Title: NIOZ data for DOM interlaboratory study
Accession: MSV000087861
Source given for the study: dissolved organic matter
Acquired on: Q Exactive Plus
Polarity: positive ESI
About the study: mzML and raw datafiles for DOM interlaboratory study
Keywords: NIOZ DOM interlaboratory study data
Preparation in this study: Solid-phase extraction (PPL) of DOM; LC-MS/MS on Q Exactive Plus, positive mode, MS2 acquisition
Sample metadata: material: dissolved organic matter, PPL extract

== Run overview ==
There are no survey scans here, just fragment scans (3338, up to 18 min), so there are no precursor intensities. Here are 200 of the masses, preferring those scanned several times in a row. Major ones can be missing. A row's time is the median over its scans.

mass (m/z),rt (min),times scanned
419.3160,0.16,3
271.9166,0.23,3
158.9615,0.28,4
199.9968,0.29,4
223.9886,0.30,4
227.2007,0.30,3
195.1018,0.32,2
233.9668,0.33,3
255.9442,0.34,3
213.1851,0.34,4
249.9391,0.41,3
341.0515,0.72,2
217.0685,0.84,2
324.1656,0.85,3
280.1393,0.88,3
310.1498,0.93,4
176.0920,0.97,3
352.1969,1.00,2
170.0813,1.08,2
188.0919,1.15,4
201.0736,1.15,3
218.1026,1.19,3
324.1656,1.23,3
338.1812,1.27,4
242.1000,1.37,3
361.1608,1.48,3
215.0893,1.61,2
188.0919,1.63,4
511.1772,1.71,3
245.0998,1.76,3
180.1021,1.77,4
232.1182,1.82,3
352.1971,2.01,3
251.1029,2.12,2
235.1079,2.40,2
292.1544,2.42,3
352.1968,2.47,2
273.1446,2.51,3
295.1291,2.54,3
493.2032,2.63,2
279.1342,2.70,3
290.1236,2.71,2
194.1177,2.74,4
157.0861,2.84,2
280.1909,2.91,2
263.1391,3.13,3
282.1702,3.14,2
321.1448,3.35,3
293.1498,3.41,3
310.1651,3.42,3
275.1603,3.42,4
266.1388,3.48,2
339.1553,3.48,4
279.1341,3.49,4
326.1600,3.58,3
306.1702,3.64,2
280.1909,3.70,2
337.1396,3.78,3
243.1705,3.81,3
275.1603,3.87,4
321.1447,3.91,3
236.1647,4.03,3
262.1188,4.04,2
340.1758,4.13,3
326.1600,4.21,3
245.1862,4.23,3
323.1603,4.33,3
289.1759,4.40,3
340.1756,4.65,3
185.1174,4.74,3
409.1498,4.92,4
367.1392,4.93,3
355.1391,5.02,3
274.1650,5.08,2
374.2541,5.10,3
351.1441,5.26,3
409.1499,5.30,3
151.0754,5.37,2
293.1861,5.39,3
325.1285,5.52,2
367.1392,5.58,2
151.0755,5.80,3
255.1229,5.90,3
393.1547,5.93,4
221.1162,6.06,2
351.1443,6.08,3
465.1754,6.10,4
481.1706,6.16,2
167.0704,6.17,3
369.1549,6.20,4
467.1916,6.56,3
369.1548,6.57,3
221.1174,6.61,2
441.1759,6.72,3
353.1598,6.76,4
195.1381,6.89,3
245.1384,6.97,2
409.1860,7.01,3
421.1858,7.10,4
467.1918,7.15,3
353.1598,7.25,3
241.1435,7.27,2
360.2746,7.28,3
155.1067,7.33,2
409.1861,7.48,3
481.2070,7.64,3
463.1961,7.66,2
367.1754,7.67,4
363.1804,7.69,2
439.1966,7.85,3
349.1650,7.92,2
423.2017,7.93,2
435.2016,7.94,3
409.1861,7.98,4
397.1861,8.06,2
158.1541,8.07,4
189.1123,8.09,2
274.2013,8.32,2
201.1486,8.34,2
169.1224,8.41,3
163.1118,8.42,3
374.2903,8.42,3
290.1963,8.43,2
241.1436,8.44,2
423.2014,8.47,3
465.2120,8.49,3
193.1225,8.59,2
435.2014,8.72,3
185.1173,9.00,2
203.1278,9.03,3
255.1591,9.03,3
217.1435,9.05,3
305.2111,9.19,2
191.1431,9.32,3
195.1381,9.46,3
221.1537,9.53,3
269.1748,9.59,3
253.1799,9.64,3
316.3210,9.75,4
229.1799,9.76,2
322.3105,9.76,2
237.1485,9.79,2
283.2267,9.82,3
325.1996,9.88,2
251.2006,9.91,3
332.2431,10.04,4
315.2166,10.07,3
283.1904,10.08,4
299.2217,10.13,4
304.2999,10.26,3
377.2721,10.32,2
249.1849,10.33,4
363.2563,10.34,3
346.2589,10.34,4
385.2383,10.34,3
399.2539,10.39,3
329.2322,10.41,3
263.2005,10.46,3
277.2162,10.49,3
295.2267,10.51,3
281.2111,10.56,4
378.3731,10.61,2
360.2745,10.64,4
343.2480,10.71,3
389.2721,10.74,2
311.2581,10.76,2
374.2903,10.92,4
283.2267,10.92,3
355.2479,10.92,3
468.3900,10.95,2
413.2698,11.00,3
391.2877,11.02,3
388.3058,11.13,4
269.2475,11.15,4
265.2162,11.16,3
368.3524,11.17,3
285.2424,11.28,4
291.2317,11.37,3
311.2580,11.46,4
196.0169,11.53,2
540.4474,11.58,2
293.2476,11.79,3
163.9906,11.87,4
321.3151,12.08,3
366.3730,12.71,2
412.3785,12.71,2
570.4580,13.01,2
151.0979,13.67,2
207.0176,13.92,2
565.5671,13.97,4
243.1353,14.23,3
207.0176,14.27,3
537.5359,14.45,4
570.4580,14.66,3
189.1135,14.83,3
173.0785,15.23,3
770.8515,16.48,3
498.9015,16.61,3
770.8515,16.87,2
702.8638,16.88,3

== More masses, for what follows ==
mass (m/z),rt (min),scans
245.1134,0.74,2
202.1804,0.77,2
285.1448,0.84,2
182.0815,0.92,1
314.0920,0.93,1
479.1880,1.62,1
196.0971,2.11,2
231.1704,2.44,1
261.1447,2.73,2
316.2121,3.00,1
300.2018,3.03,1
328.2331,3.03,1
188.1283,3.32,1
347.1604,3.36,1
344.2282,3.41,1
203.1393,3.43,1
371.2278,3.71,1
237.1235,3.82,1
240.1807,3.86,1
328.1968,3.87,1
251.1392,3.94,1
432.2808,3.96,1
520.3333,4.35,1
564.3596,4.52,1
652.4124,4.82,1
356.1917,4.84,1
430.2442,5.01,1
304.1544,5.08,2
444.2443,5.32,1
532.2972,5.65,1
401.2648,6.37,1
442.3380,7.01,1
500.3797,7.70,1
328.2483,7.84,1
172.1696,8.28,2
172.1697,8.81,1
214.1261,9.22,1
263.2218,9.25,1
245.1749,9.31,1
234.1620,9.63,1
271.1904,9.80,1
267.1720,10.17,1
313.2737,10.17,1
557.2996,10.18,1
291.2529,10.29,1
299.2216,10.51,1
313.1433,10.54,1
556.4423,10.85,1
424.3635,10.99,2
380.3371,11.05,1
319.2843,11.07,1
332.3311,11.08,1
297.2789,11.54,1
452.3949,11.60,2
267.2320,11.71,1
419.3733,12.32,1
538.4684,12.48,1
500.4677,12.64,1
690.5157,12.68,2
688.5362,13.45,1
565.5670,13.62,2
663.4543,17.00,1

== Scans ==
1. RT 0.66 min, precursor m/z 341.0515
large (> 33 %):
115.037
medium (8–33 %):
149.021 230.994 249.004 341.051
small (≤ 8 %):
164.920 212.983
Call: [M+Na]+ of C9H18O10S; probably O=S(=O)(O)CC1OC(OCC(O)CO)C(O)C(O)C1O or a near isomer. Likely class: Glycerolipids.

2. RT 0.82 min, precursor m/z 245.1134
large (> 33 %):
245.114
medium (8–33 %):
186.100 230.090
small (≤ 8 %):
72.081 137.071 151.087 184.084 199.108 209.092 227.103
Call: Neutral losses: 2 H2O to 209.092. [M+H]+ of C10H16N2O5, probably Palythine, COC1=C(NCC(=O)O)CC(O)(CO)CC1=N.
Possible structures for C10H16N2O5 [M+H]+ (probability): 0.78 Palythine, COC1=C(NCC(=O)O)CC(O)(CO)CC1=N; 0.22 none of these

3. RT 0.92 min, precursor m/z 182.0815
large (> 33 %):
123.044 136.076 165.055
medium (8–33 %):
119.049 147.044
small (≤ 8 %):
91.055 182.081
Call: C9H11NO3, seen as [M+H]+. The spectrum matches Tyrosine, NC(Cc1ccc(O)cc1)C(=O)O (MSI level 2).

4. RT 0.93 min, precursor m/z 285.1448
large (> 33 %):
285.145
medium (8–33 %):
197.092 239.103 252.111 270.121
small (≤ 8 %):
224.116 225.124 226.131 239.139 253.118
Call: Neutral losses: CH2O2 to 239.139, C2H6O to 239.103, C2H4O2 to 225.124. [M+H]+ of C13H20N2O5, probably Palythene, CC=CNC1=C(OC)C(=NCC(=O)O)CC(O)(CO)C1.
Possible structures for C13H20N2O5 [M+H]+ (probability): 0.76 Palythene, CC=CNC1=C(OC)C(=NCC(=O)O)CC(O)(CO)C1; 0.24 none of these

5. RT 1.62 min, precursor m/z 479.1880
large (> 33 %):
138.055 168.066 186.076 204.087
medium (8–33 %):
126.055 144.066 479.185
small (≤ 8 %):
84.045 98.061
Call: [M+H-H2O]+ of C19H32N2O13; probably (NAG)(NAM)-None, CC(=O)NC1C(OC2C(CO)OC(O)C(NC(C)=O)C2OC(C)C(=O)O)OC(CO)C(O)C1O or a near isomer.
Possible structures (probability): 0.48 (NAG)(NAM)-None, CC(=O)NC1C(OC2C(CO)OC(O)C(NC(C)=O)C2OC(C)C(=O)O)OC(CO)C(O)C1O as [M+H-H2O]+; 0.07 (NAG)(anNAM)-None, CC(=O)NC1C(OC2C3COC(O3)C(NC(C)=O)C2OC(C)C(=O)O)OC(CO)C(O)C1O as [M+H]+; 0.07 beta-MurNAc-(1->4)-GlcpNAc, CC(=O)NC1C(O)OC(CO)C(OC2OC(CO)C(O)C(OC(C)C(=O)O)C2NC(C)=O)C1O as [M+H-H2O]+; 0.03 CC(=O)NC1C(OC(=O)C(C)OC2C(O)C(CO)OC(O)C2NC(C)=O)OC(CO)C(O)C1O as [M+H-H2O]+; 0.35 none of these

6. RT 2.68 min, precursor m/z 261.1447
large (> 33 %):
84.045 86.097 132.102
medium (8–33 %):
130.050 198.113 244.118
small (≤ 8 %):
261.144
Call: [M+H]+, C11H20N2O5, CC(C)CC(N=C(O)CCC(N)C(=O)O)C(=O)O, gamma-Glutamylleucine [level 2] Stereochemistry is not determined.

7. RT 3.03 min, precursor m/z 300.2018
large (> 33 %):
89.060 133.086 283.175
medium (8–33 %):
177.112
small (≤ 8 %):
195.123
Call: [M+NH4]+ of C12H26O7: Hexaethylene glycol, OCCOCCOCCOCCOCCOCCO.
Possible structures for C12H26O7 [M+NH4]+ (probability): 0.95 Hexaethylene glycol, OCCOCCOCCOCCOCCOCCO; 0.05 none of these

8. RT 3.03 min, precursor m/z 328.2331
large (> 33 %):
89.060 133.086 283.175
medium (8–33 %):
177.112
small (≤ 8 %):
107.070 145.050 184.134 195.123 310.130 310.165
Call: Neutral losses: C2H7N to 283.175. Tentatively CCOCCOCCOCCOCCOCCOCCO (C14H30O7, [M+NH4]+).
Possible structures for C14H30O7 [M+NH4]+ (probability): 0.62 CCOCCOCCOCCOCCOCCOCCO; 0.38 none of these

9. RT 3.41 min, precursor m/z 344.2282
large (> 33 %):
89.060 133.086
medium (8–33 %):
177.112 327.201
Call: [M+NH4]+ of C14H30O8: heptaethylene glycol, OCCOCCOCCOCCOCCOCCOCCO.
Possible structures for C14H30O8 [M+NH4]+ (probability): 0.96 heptaethylene glycol, OCCOCCOCCOCCOCCOCCOCCO; 0.04 none of these

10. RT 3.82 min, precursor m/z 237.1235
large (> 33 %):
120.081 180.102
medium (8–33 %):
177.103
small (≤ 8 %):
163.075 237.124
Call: Neutral losses: C2H4O2 to 177.103. [M+H]+ of C12H16N2O3; probably methyl (2S)-2-[(2-aminoacetyl)amino]-3-phenylpropanoate, COC(=O)C(Cc1ccccc1)NC(=O)CN or a near isomer.

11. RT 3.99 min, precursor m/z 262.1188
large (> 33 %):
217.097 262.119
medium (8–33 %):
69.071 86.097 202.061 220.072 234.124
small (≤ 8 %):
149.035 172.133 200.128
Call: C13H15N3O3, seen as [M+H]+. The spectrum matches Imazapyr, CC(C)C1(C)N=C(c2ncccc2C(=O)O)NC1=O (MSI level 2).

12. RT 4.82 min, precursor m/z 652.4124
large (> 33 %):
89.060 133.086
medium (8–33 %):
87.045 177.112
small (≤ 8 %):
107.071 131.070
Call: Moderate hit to HO-PEG14-OH, C(COCCOCCOCCOCCOCCOCCOCCOCCOCCOCCOCCOCCO)OCCO; C28H58O15 as [M+NH4]+. The formula is firmer than the structure.

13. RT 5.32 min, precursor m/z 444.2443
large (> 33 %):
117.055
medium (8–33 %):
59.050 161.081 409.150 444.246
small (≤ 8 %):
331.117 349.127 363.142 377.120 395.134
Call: Tentatively COC(=O)COCCOCCOCCOCCOCCOCCOCC(=O)OC or a related isomer (C18H34O11, [M+NH4]+).
Possible structures for C18H34O11 [M+NH4]+ (probability): 0.33 COC(=O)COCCOCCOCCOCCOCCOCCOCC(=O)OC; 0.04 O=C(O)CCOCCOCCOCCOCCOCCOCCOCCC(=O)O; 0.63 none of these

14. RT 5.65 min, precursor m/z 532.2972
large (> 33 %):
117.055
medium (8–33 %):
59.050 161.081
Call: [M+NH4]+ of C22H42O13, probably COC(=O)COCCOCCOCCOCCOCCOCCOCCOCCOCC(=O)OC.
Possible structures for C22H42O13 [M+NH4]+ (probability): 0.74 COC(=O)COCCOCCOCCOCCOCCOCCOCCOCCOCC(=O)OC; 0.03 O=C(O)CCOCCOCCOCCOCCOCCOCCOCCOCCOCCC(=O)O; 0.23 none of these

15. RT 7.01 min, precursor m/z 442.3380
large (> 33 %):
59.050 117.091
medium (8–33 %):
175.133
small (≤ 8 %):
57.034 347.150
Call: [M+NH4]+ of C21H44O8, probably PPG (7), CC(O)COC(C)COC(C)COC(C)COC(C)COC(C)COC(C)CO.
Possible structures for C21H44O8 [M+NH4]+ (probability): 0.83 PPG (7), CC(O)COC(C)COC(C)COC(C)COC(C)COC(C)COC(C)CO; 0.03 CC(O)COCC(C)OCC(C)OCC(C)OCC(C)OCC(C)OCC(C)O; 0.14 none of these

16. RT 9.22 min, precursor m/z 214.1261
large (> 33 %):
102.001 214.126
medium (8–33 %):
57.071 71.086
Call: [M+H]+ of C11H19NOS: Octhilinone, CCCCCCCCn1sccc1=O.
Possible structures for C11H19NOS [M+H]+ (probability): 0.97 Octhilinone, CCCCCCCCn1sccc1=O; 0.03 none of these

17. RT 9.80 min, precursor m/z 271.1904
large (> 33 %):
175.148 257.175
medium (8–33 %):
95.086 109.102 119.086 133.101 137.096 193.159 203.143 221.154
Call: Tentatively the lipid FA 14:2;O2 methyl ester (C15H26O4, [M+H]+).

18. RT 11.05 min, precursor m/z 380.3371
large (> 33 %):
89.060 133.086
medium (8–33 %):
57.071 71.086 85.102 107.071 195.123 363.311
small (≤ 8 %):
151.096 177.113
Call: Neutral losses: NH3 to 363.311. [M+NH4]+ of C20H42O5; probably 3,6,9,12-Tetraoxatetracosan-1-ol, CCCCCCCCCCCCOCCOCCOCCOCCO or a near isomer.

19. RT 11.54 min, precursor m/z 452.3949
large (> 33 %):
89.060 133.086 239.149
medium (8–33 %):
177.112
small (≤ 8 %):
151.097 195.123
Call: [M+NH4]+ of C24H50O6; probably CCCCCCCCCCCCCCOCCOCCOCCOCCOCCO or a near isomer. Likely class: Organooxygen compounds.

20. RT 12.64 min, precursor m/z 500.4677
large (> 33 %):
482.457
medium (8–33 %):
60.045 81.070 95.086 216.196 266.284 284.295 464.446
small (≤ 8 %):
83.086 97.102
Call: Tentatively the lipid Cer 30:0;O3 (C30H61NO4, [M+H]+).

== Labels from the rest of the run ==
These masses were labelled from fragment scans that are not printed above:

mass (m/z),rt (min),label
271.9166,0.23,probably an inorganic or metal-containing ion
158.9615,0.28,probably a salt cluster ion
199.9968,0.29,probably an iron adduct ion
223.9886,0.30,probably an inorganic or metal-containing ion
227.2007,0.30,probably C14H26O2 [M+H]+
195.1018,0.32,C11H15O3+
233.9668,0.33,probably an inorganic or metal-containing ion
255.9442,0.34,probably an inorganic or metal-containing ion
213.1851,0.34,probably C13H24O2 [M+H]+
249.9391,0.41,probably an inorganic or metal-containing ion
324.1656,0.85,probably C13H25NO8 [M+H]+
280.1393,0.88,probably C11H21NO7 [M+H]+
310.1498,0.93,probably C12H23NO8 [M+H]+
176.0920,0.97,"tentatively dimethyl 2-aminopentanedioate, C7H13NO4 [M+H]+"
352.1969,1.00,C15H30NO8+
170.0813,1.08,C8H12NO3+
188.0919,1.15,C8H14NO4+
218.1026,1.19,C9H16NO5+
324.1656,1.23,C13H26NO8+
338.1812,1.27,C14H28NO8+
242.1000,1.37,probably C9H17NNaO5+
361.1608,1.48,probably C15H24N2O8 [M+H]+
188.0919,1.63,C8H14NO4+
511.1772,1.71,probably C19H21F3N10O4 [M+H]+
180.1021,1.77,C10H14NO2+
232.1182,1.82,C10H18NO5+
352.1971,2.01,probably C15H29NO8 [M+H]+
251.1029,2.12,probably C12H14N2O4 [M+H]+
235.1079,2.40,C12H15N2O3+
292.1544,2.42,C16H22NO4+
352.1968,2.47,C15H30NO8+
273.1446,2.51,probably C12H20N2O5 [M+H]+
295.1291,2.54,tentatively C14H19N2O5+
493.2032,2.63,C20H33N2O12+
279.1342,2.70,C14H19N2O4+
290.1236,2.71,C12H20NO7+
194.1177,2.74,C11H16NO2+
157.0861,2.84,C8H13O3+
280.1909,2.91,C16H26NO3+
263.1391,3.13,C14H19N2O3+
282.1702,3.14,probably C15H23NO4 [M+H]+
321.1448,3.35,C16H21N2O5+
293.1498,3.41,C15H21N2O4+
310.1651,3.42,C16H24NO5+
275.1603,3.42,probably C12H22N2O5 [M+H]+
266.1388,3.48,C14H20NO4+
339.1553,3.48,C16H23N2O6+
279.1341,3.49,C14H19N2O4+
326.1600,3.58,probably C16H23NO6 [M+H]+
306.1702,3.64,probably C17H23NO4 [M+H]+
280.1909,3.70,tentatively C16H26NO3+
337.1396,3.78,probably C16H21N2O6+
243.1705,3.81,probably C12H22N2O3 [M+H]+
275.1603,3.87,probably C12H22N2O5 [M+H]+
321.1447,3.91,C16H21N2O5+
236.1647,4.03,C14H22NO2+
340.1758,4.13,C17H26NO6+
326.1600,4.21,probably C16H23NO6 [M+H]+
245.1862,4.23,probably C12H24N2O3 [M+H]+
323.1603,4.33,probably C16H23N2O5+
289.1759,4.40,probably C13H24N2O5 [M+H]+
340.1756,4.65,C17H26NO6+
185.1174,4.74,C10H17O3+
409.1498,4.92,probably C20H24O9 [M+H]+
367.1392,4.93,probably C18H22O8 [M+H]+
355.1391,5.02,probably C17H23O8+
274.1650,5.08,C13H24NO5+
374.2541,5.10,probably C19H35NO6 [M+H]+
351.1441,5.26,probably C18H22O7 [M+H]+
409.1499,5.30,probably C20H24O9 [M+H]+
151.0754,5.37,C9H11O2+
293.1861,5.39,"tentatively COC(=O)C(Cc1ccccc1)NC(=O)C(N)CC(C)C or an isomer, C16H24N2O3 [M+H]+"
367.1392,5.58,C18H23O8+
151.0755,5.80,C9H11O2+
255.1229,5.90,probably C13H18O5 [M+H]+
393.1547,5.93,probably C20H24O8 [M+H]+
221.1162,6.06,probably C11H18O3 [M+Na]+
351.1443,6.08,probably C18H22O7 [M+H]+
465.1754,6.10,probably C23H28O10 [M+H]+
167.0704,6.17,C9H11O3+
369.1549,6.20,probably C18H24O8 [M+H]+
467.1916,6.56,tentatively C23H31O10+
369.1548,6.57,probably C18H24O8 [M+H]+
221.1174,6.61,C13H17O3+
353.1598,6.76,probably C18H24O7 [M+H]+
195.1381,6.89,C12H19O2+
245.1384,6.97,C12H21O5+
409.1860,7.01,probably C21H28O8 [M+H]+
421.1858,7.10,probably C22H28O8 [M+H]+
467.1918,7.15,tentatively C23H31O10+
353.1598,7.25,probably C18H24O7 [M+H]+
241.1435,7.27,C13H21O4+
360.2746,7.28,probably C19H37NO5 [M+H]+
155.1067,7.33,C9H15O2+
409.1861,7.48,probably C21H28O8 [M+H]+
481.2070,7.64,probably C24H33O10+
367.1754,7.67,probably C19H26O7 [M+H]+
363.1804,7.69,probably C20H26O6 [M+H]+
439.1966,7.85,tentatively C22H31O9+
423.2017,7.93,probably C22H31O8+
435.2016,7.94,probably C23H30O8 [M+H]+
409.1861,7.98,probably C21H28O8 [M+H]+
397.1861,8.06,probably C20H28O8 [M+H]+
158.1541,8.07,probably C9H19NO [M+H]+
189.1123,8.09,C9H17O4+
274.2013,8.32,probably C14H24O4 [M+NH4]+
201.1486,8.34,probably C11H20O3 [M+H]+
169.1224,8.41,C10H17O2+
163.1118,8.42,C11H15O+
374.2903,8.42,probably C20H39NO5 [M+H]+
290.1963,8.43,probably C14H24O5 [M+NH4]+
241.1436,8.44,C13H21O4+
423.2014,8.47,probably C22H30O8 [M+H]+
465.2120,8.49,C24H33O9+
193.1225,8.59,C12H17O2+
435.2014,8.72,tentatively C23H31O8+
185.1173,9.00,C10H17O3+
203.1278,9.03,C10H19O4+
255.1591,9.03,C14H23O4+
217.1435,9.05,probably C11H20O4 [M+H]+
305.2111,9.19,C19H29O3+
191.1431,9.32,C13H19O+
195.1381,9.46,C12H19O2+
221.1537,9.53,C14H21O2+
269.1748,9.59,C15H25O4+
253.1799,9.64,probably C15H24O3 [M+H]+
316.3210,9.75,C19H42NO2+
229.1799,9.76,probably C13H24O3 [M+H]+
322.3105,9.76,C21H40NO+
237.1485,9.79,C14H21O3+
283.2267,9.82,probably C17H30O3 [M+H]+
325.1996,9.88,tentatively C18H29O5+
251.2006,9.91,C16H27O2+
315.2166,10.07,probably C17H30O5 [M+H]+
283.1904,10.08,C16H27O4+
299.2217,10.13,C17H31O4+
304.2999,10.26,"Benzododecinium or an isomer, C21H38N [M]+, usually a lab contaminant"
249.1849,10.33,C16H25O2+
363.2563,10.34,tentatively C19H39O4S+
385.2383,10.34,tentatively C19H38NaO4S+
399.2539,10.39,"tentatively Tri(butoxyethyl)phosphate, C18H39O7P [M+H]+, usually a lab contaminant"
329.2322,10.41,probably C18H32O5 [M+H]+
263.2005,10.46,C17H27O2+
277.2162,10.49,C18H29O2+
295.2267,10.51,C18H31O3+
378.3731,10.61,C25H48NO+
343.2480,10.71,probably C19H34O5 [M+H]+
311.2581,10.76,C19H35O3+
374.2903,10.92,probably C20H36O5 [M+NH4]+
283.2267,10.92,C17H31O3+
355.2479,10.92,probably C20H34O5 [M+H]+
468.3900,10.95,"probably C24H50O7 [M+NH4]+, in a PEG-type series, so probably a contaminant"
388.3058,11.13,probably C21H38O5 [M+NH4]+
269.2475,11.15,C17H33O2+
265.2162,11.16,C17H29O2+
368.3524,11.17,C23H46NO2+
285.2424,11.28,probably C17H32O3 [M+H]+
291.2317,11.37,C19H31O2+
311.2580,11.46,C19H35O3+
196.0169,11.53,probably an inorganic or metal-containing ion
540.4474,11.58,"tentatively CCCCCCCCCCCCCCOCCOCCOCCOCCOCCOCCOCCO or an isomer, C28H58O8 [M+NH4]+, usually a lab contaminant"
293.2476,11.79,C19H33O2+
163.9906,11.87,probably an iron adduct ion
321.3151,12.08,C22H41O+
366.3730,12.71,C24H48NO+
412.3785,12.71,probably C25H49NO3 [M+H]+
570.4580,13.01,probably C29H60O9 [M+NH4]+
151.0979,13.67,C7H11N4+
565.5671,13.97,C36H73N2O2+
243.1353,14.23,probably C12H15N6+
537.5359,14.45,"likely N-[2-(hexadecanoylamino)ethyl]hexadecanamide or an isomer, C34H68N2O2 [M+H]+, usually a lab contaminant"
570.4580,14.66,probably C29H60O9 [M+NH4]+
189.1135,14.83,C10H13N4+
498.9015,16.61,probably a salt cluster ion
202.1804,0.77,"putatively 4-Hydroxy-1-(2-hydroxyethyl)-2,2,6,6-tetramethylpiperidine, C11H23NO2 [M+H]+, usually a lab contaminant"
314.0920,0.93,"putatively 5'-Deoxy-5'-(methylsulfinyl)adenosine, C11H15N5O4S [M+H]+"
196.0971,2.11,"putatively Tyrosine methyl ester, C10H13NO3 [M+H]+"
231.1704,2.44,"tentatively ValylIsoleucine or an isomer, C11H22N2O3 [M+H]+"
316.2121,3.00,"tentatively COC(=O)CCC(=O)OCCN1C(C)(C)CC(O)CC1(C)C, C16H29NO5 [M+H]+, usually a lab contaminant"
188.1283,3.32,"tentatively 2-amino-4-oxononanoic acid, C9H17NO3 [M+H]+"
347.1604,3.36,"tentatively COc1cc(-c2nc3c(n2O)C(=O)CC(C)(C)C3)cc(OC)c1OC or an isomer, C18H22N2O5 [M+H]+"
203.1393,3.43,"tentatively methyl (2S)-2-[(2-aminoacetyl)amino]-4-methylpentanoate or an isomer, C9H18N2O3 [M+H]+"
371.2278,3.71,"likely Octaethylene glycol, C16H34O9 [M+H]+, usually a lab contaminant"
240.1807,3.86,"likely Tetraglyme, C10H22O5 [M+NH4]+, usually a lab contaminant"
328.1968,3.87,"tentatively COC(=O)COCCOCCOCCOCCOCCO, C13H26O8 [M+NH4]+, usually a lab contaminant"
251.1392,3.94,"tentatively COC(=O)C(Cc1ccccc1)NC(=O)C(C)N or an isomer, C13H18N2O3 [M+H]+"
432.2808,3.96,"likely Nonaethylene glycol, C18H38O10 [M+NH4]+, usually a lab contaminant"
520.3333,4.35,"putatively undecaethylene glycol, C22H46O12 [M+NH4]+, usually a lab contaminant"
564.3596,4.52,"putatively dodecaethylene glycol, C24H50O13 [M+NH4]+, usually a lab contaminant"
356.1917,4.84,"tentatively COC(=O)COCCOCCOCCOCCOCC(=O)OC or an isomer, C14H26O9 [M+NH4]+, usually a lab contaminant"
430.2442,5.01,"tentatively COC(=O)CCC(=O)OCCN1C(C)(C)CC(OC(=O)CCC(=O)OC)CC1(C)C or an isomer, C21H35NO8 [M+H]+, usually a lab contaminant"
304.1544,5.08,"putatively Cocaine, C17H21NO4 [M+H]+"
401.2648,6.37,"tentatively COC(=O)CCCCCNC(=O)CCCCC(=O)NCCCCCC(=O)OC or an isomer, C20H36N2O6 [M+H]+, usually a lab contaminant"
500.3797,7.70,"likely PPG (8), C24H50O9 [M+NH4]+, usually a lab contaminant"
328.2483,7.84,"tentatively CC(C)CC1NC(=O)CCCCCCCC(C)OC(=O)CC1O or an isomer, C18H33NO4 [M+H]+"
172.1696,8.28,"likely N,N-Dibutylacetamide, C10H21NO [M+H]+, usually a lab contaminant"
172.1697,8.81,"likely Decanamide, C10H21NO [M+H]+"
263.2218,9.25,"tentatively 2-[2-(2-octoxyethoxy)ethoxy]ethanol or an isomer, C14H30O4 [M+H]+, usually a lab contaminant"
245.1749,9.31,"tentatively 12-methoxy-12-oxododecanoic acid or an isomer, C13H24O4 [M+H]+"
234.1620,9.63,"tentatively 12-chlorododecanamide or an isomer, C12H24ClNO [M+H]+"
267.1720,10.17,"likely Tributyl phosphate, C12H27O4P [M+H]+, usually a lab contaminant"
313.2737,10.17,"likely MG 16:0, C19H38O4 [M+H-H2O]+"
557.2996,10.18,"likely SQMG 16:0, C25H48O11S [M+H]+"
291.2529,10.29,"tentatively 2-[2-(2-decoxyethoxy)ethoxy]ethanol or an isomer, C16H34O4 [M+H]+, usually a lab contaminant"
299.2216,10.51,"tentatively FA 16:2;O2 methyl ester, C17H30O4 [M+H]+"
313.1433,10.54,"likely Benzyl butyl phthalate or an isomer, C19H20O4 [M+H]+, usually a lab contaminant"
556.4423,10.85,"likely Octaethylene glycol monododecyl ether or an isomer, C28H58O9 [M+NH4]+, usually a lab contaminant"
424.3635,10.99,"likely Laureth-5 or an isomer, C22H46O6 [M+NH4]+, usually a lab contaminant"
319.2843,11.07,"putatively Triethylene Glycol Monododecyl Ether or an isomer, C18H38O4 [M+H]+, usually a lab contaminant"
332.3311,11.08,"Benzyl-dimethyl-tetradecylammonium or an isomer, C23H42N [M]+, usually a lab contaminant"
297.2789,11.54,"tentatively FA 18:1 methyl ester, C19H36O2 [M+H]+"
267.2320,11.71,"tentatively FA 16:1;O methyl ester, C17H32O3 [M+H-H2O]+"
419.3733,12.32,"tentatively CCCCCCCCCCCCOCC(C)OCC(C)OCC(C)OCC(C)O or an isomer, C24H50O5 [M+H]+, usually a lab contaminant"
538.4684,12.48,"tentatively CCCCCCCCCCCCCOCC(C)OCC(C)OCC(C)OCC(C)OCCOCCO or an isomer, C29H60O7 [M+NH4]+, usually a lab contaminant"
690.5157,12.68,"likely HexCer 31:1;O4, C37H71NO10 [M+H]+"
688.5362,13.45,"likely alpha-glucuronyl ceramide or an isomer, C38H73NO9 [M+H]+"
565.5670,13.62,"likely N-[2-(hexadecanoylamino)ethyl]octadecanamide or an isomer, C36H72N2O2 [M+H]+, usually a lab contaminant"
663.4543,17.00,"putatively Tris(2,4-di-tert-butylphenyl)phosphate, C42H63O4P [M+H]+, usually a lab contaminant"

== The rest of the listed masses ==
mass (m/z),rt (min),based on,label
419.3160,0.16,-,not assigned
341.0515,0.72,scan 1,"likely O=S(=O)(O)CC1OC(OCC(O)CO)C(O)C(O)C1O or an isomer, C9H18O10S [M+Na]+"
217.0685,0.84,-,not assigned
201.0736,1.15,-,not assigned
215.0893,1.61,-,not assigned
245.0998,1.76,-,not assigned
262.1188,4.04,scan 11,"putatively Imazapyr, C13H15N3O3 [M+H]+"
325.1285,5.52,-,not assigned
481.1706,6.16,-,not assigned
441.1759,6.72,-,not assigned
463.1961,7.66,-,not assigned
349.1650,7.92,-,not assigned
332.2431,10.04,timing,probably [M+NH4]+ of the molecule that gives 315.2166 (C17H30O5)
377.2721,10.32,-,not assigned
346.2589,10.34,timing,probably [M+NH4]+ of the molecule that gives 329.2322 (C18H32O5)
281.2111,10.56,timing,probably [M+H-H2O]+ of the molecule that gives 299.2216 (tentatively FA 16:2;O2 methyl ester)
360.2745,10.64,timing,probably [M+NH4]+ of the molecule that gives 343.2480 (C19H34O5)
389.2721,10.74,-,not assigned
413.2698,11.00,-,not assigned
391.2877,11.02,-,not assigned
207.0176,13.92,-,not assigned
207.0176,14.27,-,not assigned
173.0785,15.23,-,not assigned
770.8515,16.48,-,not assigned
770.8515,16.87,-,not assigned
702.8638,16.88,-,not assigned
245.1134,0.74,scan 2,"likely Palythine, C10H16N2O5 [M+H]+"
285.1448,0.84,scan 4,"likely Palythene, C13H20N2O5 [M+H]+"
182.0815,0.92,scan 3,"putatively Tyrosine, C9H11NO3 [M+H]+"
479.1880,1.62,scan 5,"likely (NAG)(NAM)-None or an isomer, C19H32N2O13 [M+H-H2O]+"
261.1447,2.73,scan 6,"putatively gamma-Glutamylleucine or an isomer, C11H20N2O5 [M+H]+"
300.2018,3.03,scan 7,"Hexaethylene glycol, C12H26O7 [M+NH4]+, usually a lab contaminant"
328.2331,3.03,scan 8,"tentatively CCOCCOCCOCCOCCOCCOCCO, C14H30O7 [M+NH4]+, usually a lab contaminant"
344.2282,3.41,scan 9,"heptaethylene glycol, C14H30O8 [M+NH4]+, usually a lab contaminant"
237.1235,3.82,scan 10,"likely methyl (2S)-2-[(2-aminoacetyl)amino]-3-phenylpropanoate or an isomer, C12H16N2O3 [M+H]+"
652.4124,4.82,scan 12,"tentatively HO-PEG14-OH or an isomer, C28H58O15 [M+NH4]+, usually a lab contaminant"
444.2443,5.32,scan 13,"tentatively COC(=O)COCCOCCOCCOCCOCCOCCOCC(=O)OC or an isomer, C18H34O11 [M+NH4]+, usually a lab contaminant"
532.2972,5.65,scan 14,"likely COC(=O)COCCOCCOCCOCCOCCOCCOCCOCCOCC(=O)OC, C22H42O13 [M+NH4]+, usually a lab contaminant"
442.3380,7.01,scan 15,"likely PPG (7), C21H44O8 [M+NH4]+, usually a lab contaminant"
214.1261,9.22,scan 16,"Octhilinone, C11H19NOS [M+H]+, usually a lab contaminant"
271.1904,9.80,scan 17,"tentatively FA 14:2;O2 methyl ester, C15H26O4 [M+H]+"
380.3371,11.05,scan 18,"likely 3,6,9,12-Tetraoxatetracosan-1-ol or an isomer, C20H42O5 [M+NH4]+, usually a lab contaminant"
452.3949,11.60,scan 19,"likely CCCCCCCCCCCCCCOCCOCCOCCOCCOCCO or an isomer, C24H50O6 [M+NH4]+, usually a lab contaminant"
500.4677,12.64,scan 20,"tentatively Cer 30:0;O3, C30H61NO4 [M+H]+"

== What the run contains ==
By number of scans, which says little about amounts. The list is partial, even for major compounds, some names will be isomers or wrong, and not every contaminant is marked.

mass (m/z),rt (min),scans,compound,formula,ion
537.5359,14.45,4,"likely N-[2-(hexadecanoylamino)ethyl]hexadecanamide or an isomer, usually a lab contaminant",C34H68N2O2,[M+H]+
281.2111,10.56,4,tentatively FA 16:2;O2 methyl ester,C17H30O4,probably [M+H-H2O]+
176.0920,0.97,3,tentatively dimethyl 2-aminopentanedioate,C7H13NO4,[M+H]+
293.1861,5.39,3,tentatively COC(=O)C(Cc1ccccc1)NC(=O)C(N)CC(C)C or an isomer,C16H24N2O3,[M+H]+
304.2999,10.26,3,"Benzododecinium or an isomer, usually a lab contaminant",C21H38N,[M]+
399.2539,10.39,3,"tentatively Tri(butoxyethyl)phosphate, usually a lab contaminant",C18H39O7P,[M+H]+
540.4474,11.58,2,"tentatively CCCCCCCCCCCCCCOCCOCCOCCOCCOCCOCCOCCO or an isomer, usually a lab contaminant",C28H58O8,[M+NH4]+
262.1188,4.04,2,putatively Imazapyr,C13H15N3O3,[M+H]+
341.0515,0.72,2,likely O=S(=O)(O)CC1OC(OCC(O)CO)C(O)C(O)C1O or an isomer,C9H18O10S,[M+Na]+
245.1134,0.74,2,likely Palythine,C10H16N2O5,[M+H]+
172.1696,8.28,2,"likely N,N-Dibutylacetamide, usually a lab contaminant",C10H21NO,[M+H]+
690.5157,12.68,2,likely HexCer 31:1;O4,C37H71NO10,[M+H]+
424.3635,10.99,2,"likely Laureth-5 or an isomer, usually a lab contaminant",C22H46O6,[M+NH4]+
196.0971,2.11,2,putatively Tyrosine methyl ester,C10H13NO3,[M+H]+
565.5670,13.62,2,"likely N-[2-(hexadecanoylamino)ethyl]octadecanamide or an isomer, usually a lab contaminant",C36H72N2O2,[M+H]+
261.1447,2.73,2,putatively gamma-Glutamylleucine or an isomer,C11H20N2O5,[M+H]+
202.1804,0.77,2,"putatively 4-Hydroxy-1-(2-hydroxyethyl)-2,2,6,6-tetramethylpiperidine, usually a lab contaminant",C11H23NO2,[M+H]+
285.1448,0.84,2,likely Palythene,C13H20N2O5,[M+H]+
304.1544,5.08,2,putatively Cocaine,C17H21NO4,[M+H]+
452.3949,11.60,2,"likely CCCCCCCCCCCCCCOCCOCCOCCOCCOCCO or an isomer, usually a lab contaminant",C24H50O6,[M+NH4]+
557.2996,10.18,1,likely SQMG 16:0,C25H48O11S,[M+H]+
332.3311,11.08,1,"Benzyl-dimethyl-tetradecylammonium or an isomer, usually a lab contaminant",C23H42N,[M]+
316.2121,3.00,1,"tentatively COC(=O)CCC(=O)OCCN1C(C)(C)CC(O)CC1(C)C, usually a lab contaminant",C16H29NO5,[M+H]+
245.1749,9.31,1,tentatively 12-methoxy-12-oxododecanoic acid or an isomer,C13H24O4,[M+H]+
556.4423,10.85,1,"likely Octaethylene glycol monododecyl ether or an isomer, usually a lab contaminant",C28H58O9,[M+NH4]+
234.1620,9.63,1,tentatively 12-chlorododecanamide or an isomer,C12H24ClNO,[M+H]+
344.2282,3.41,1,"heptaethylene glycol, usually a lab contaminant",C14H30O8,[M+NH4]+
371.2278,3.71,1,"likely Octaethylene glycol, usually a lab contaminant",C16H34O9,[M+H]+
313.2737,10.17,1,likely MG 16:0,C19H38O4,[M+H-H2O]+
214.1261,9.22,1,"Octhilinone, usually a lab contaminant",C11H19NOS,[M+H]+
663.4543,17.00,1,"putatively Tris(2,4-di-tert-butylphenyl)phosphate, usually a lab contaminant",C42H63O4P,[M+H]+
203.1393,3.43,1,tentatively methyl (2S)-2-[(2-aminoacetyl)amino]-4-methylpentanoate or an isomer,C9H18N2O3,[M+H]+
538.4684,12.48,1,"tentatively CCCCCCCCCCCCCOCC(C)OCC(C)OCC(C)OCC(C)OCCOCCO or an isomer, usually a lab contaminant",C29H60O7,[M+NH4]+
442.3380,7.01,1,"likely PPG (7), usually a lab contaminant",C21H44O8,[M+NH4]+
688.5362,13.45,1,likely alpha-glucuronyl ceramide or an isomer,C38H73NO9,[M+H]+
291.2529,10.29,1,"tentatively 2-[2-(2-decoxyethoxy)ethoxy]ethanol or an isomer, usually a lab contaminant",C16H34O4,[M+H]+
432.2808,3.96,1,"likely Nonaethylene glycol, usually a lab contaminant",C18H38O10,[M+NH4]+
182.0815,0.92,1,putatively Tyrosine,C9H11NO3,[M+H]+
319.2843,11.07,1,"putatively Triethylene Glycol Monododecyl Ether or an isomer, usually a lab contaminant",C18H38O4,[M+H]+
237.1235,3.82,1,likely methyl (2S)-2-[(2-aminoacetyl)amino]-3-phenylpropanoate or an isomer,C12H16N2O3,[M+H]+
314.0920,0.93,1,putatively 5'-Deoxy-5'-(methylsulfinyl)adenosine,C11H15N5O4S,[M+H]+
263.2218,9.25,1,"tentatively 2-[2-(2-octoxyethoxy)ethoxy]ethanol or an isomer, usually a lab contaminant",C14H30O4,[M+H]+
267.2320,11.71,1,tentatively FA 16:1;O methyl ester,C17H32O3,[M+H-H2O]+
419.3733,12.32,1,"tentatively CCCCCCCCCCCCOCC(C)OCC(C)OCC(C)OCC(C)O or an isomer, usually a lab contaminant",C24H50O5,[M+H]+
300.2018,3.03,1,"Hexaethylene glycol, usually a lab contaminant",C12H26O7,[M+NH4]+
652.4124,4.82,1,"tentatively HO-PEG14-OH or an isomer, usually a lab contaminant",C28H58O15,[M+NH4]+
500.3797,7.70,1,"likely PPG (8), usually a lab contaminant",C24H50O9,[M+NH4]+
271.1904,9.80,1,tentatively FA 14:2;O2 methyl ester,C15H26O4,[M+H]+
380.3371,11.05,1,"likely 3,6,9,12-Tetraoxatetracosan-1-ol or an isomer, usually a lab contaminant",C20H42O5,[M+NH4]+
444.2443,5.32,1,"tentatively COC(=O)COCCOCCOCCOCCOCCOCCOCC(=O)OC or an isomer, usually a lab contaminant",C18H34O11,[M+NH4]+
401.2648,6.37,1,"tentatively COC(=O)CCCCCNC(=O)CCCCC(=O)NCCCCCC(=O)OC or an isomer, usually a lab contaminant",C20H36N2O6,[M+H]+
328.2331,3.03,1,"tentatively CCOCCOCCOCCOCCOCCOCCO, usually a lab contaminant",C14H30O7,[M+NH4]+
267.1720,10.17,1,"likely Tributyl phosphate, usually a lab contaminant",C12H27O4P,[M+H]+
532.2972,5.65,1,"likely COC(=O)COCCOCCOCCOCCOCCOCCOCCOCCOCC(=O)OC, usually a lab contaminant",C22H42O13,[M+NH4]+
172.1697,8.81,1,likely Decanamide,C10H21NO,[M+H]+
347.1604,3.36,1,tentatively COc1cc(-c2nc3c(n2O)C(=O)CC(C)(C)C3)cc(OC)c1OC or an isomer,C18H22N2O5,[M+H]+
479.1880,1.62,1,likely (NAG)(NAM)-None or an isomer,C19H32N2O13,[M+H-H2O]+
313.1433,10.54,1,"likely Benzyl butyl phthalate or an isomer, usually a lab contaminant",C19H20O4,[M+H]+
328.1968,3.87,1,"tentatively COC(=O)COCCOCCOCCOCCOCCO, usually a lab contaminant",C13H26O8,[M+NH4]+
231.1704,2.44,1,tentatively ValylIsoleucine or an isomer,C11H22N2O3,[M+H]+
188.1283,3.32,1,tentatively 2-amino-4-oxononanoic acid,C9H17NO3,[M+H]+
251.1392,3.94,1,tentatively COC(=O)C(Cc1ccccc1)NC(=O)C(C)N or an isomer,C13H18N2O3,[M+H]+
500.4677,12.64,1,tentatively Cer 30:0;O3,C30H61NO4,[M+H]+
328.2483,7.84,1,tentatively CC(C)CC1NC(=O)CCCCCCCC(C)OC(=O)CC1O or an isomer,C18H33NO4,[M+H]+
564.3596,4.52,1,"putatively dodecaethylene glycol, usually a lab contaminant",C24H50O13,[M+NH4]+
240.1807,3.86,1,"likely Tetraglyme, usually a lab contaminant",C10H22O5,[M+NH4]+
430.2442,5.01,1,"tentatively COC(=O)CCC(=O)OCCN1C(C)(C)CC(OC(=O)CCC(=O)OC)CC1(C)C or an isomer, usually a lab contaminant",C21H35NO8,[M+H]+
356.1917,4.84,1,"tentatively COC(=O)COCCOCCOCCOCCOCC(=O)OC or an isomer, usually a lab contaminant",C14H26O9,[M+NH4]+
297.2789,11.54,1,tentatively FA 18:1 methyl ester,C19H36O2,[M+H]+
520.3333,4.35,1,"putatively undecaethylene glycol, usually a lab contaminant",C22H46O12,[M+NH4]+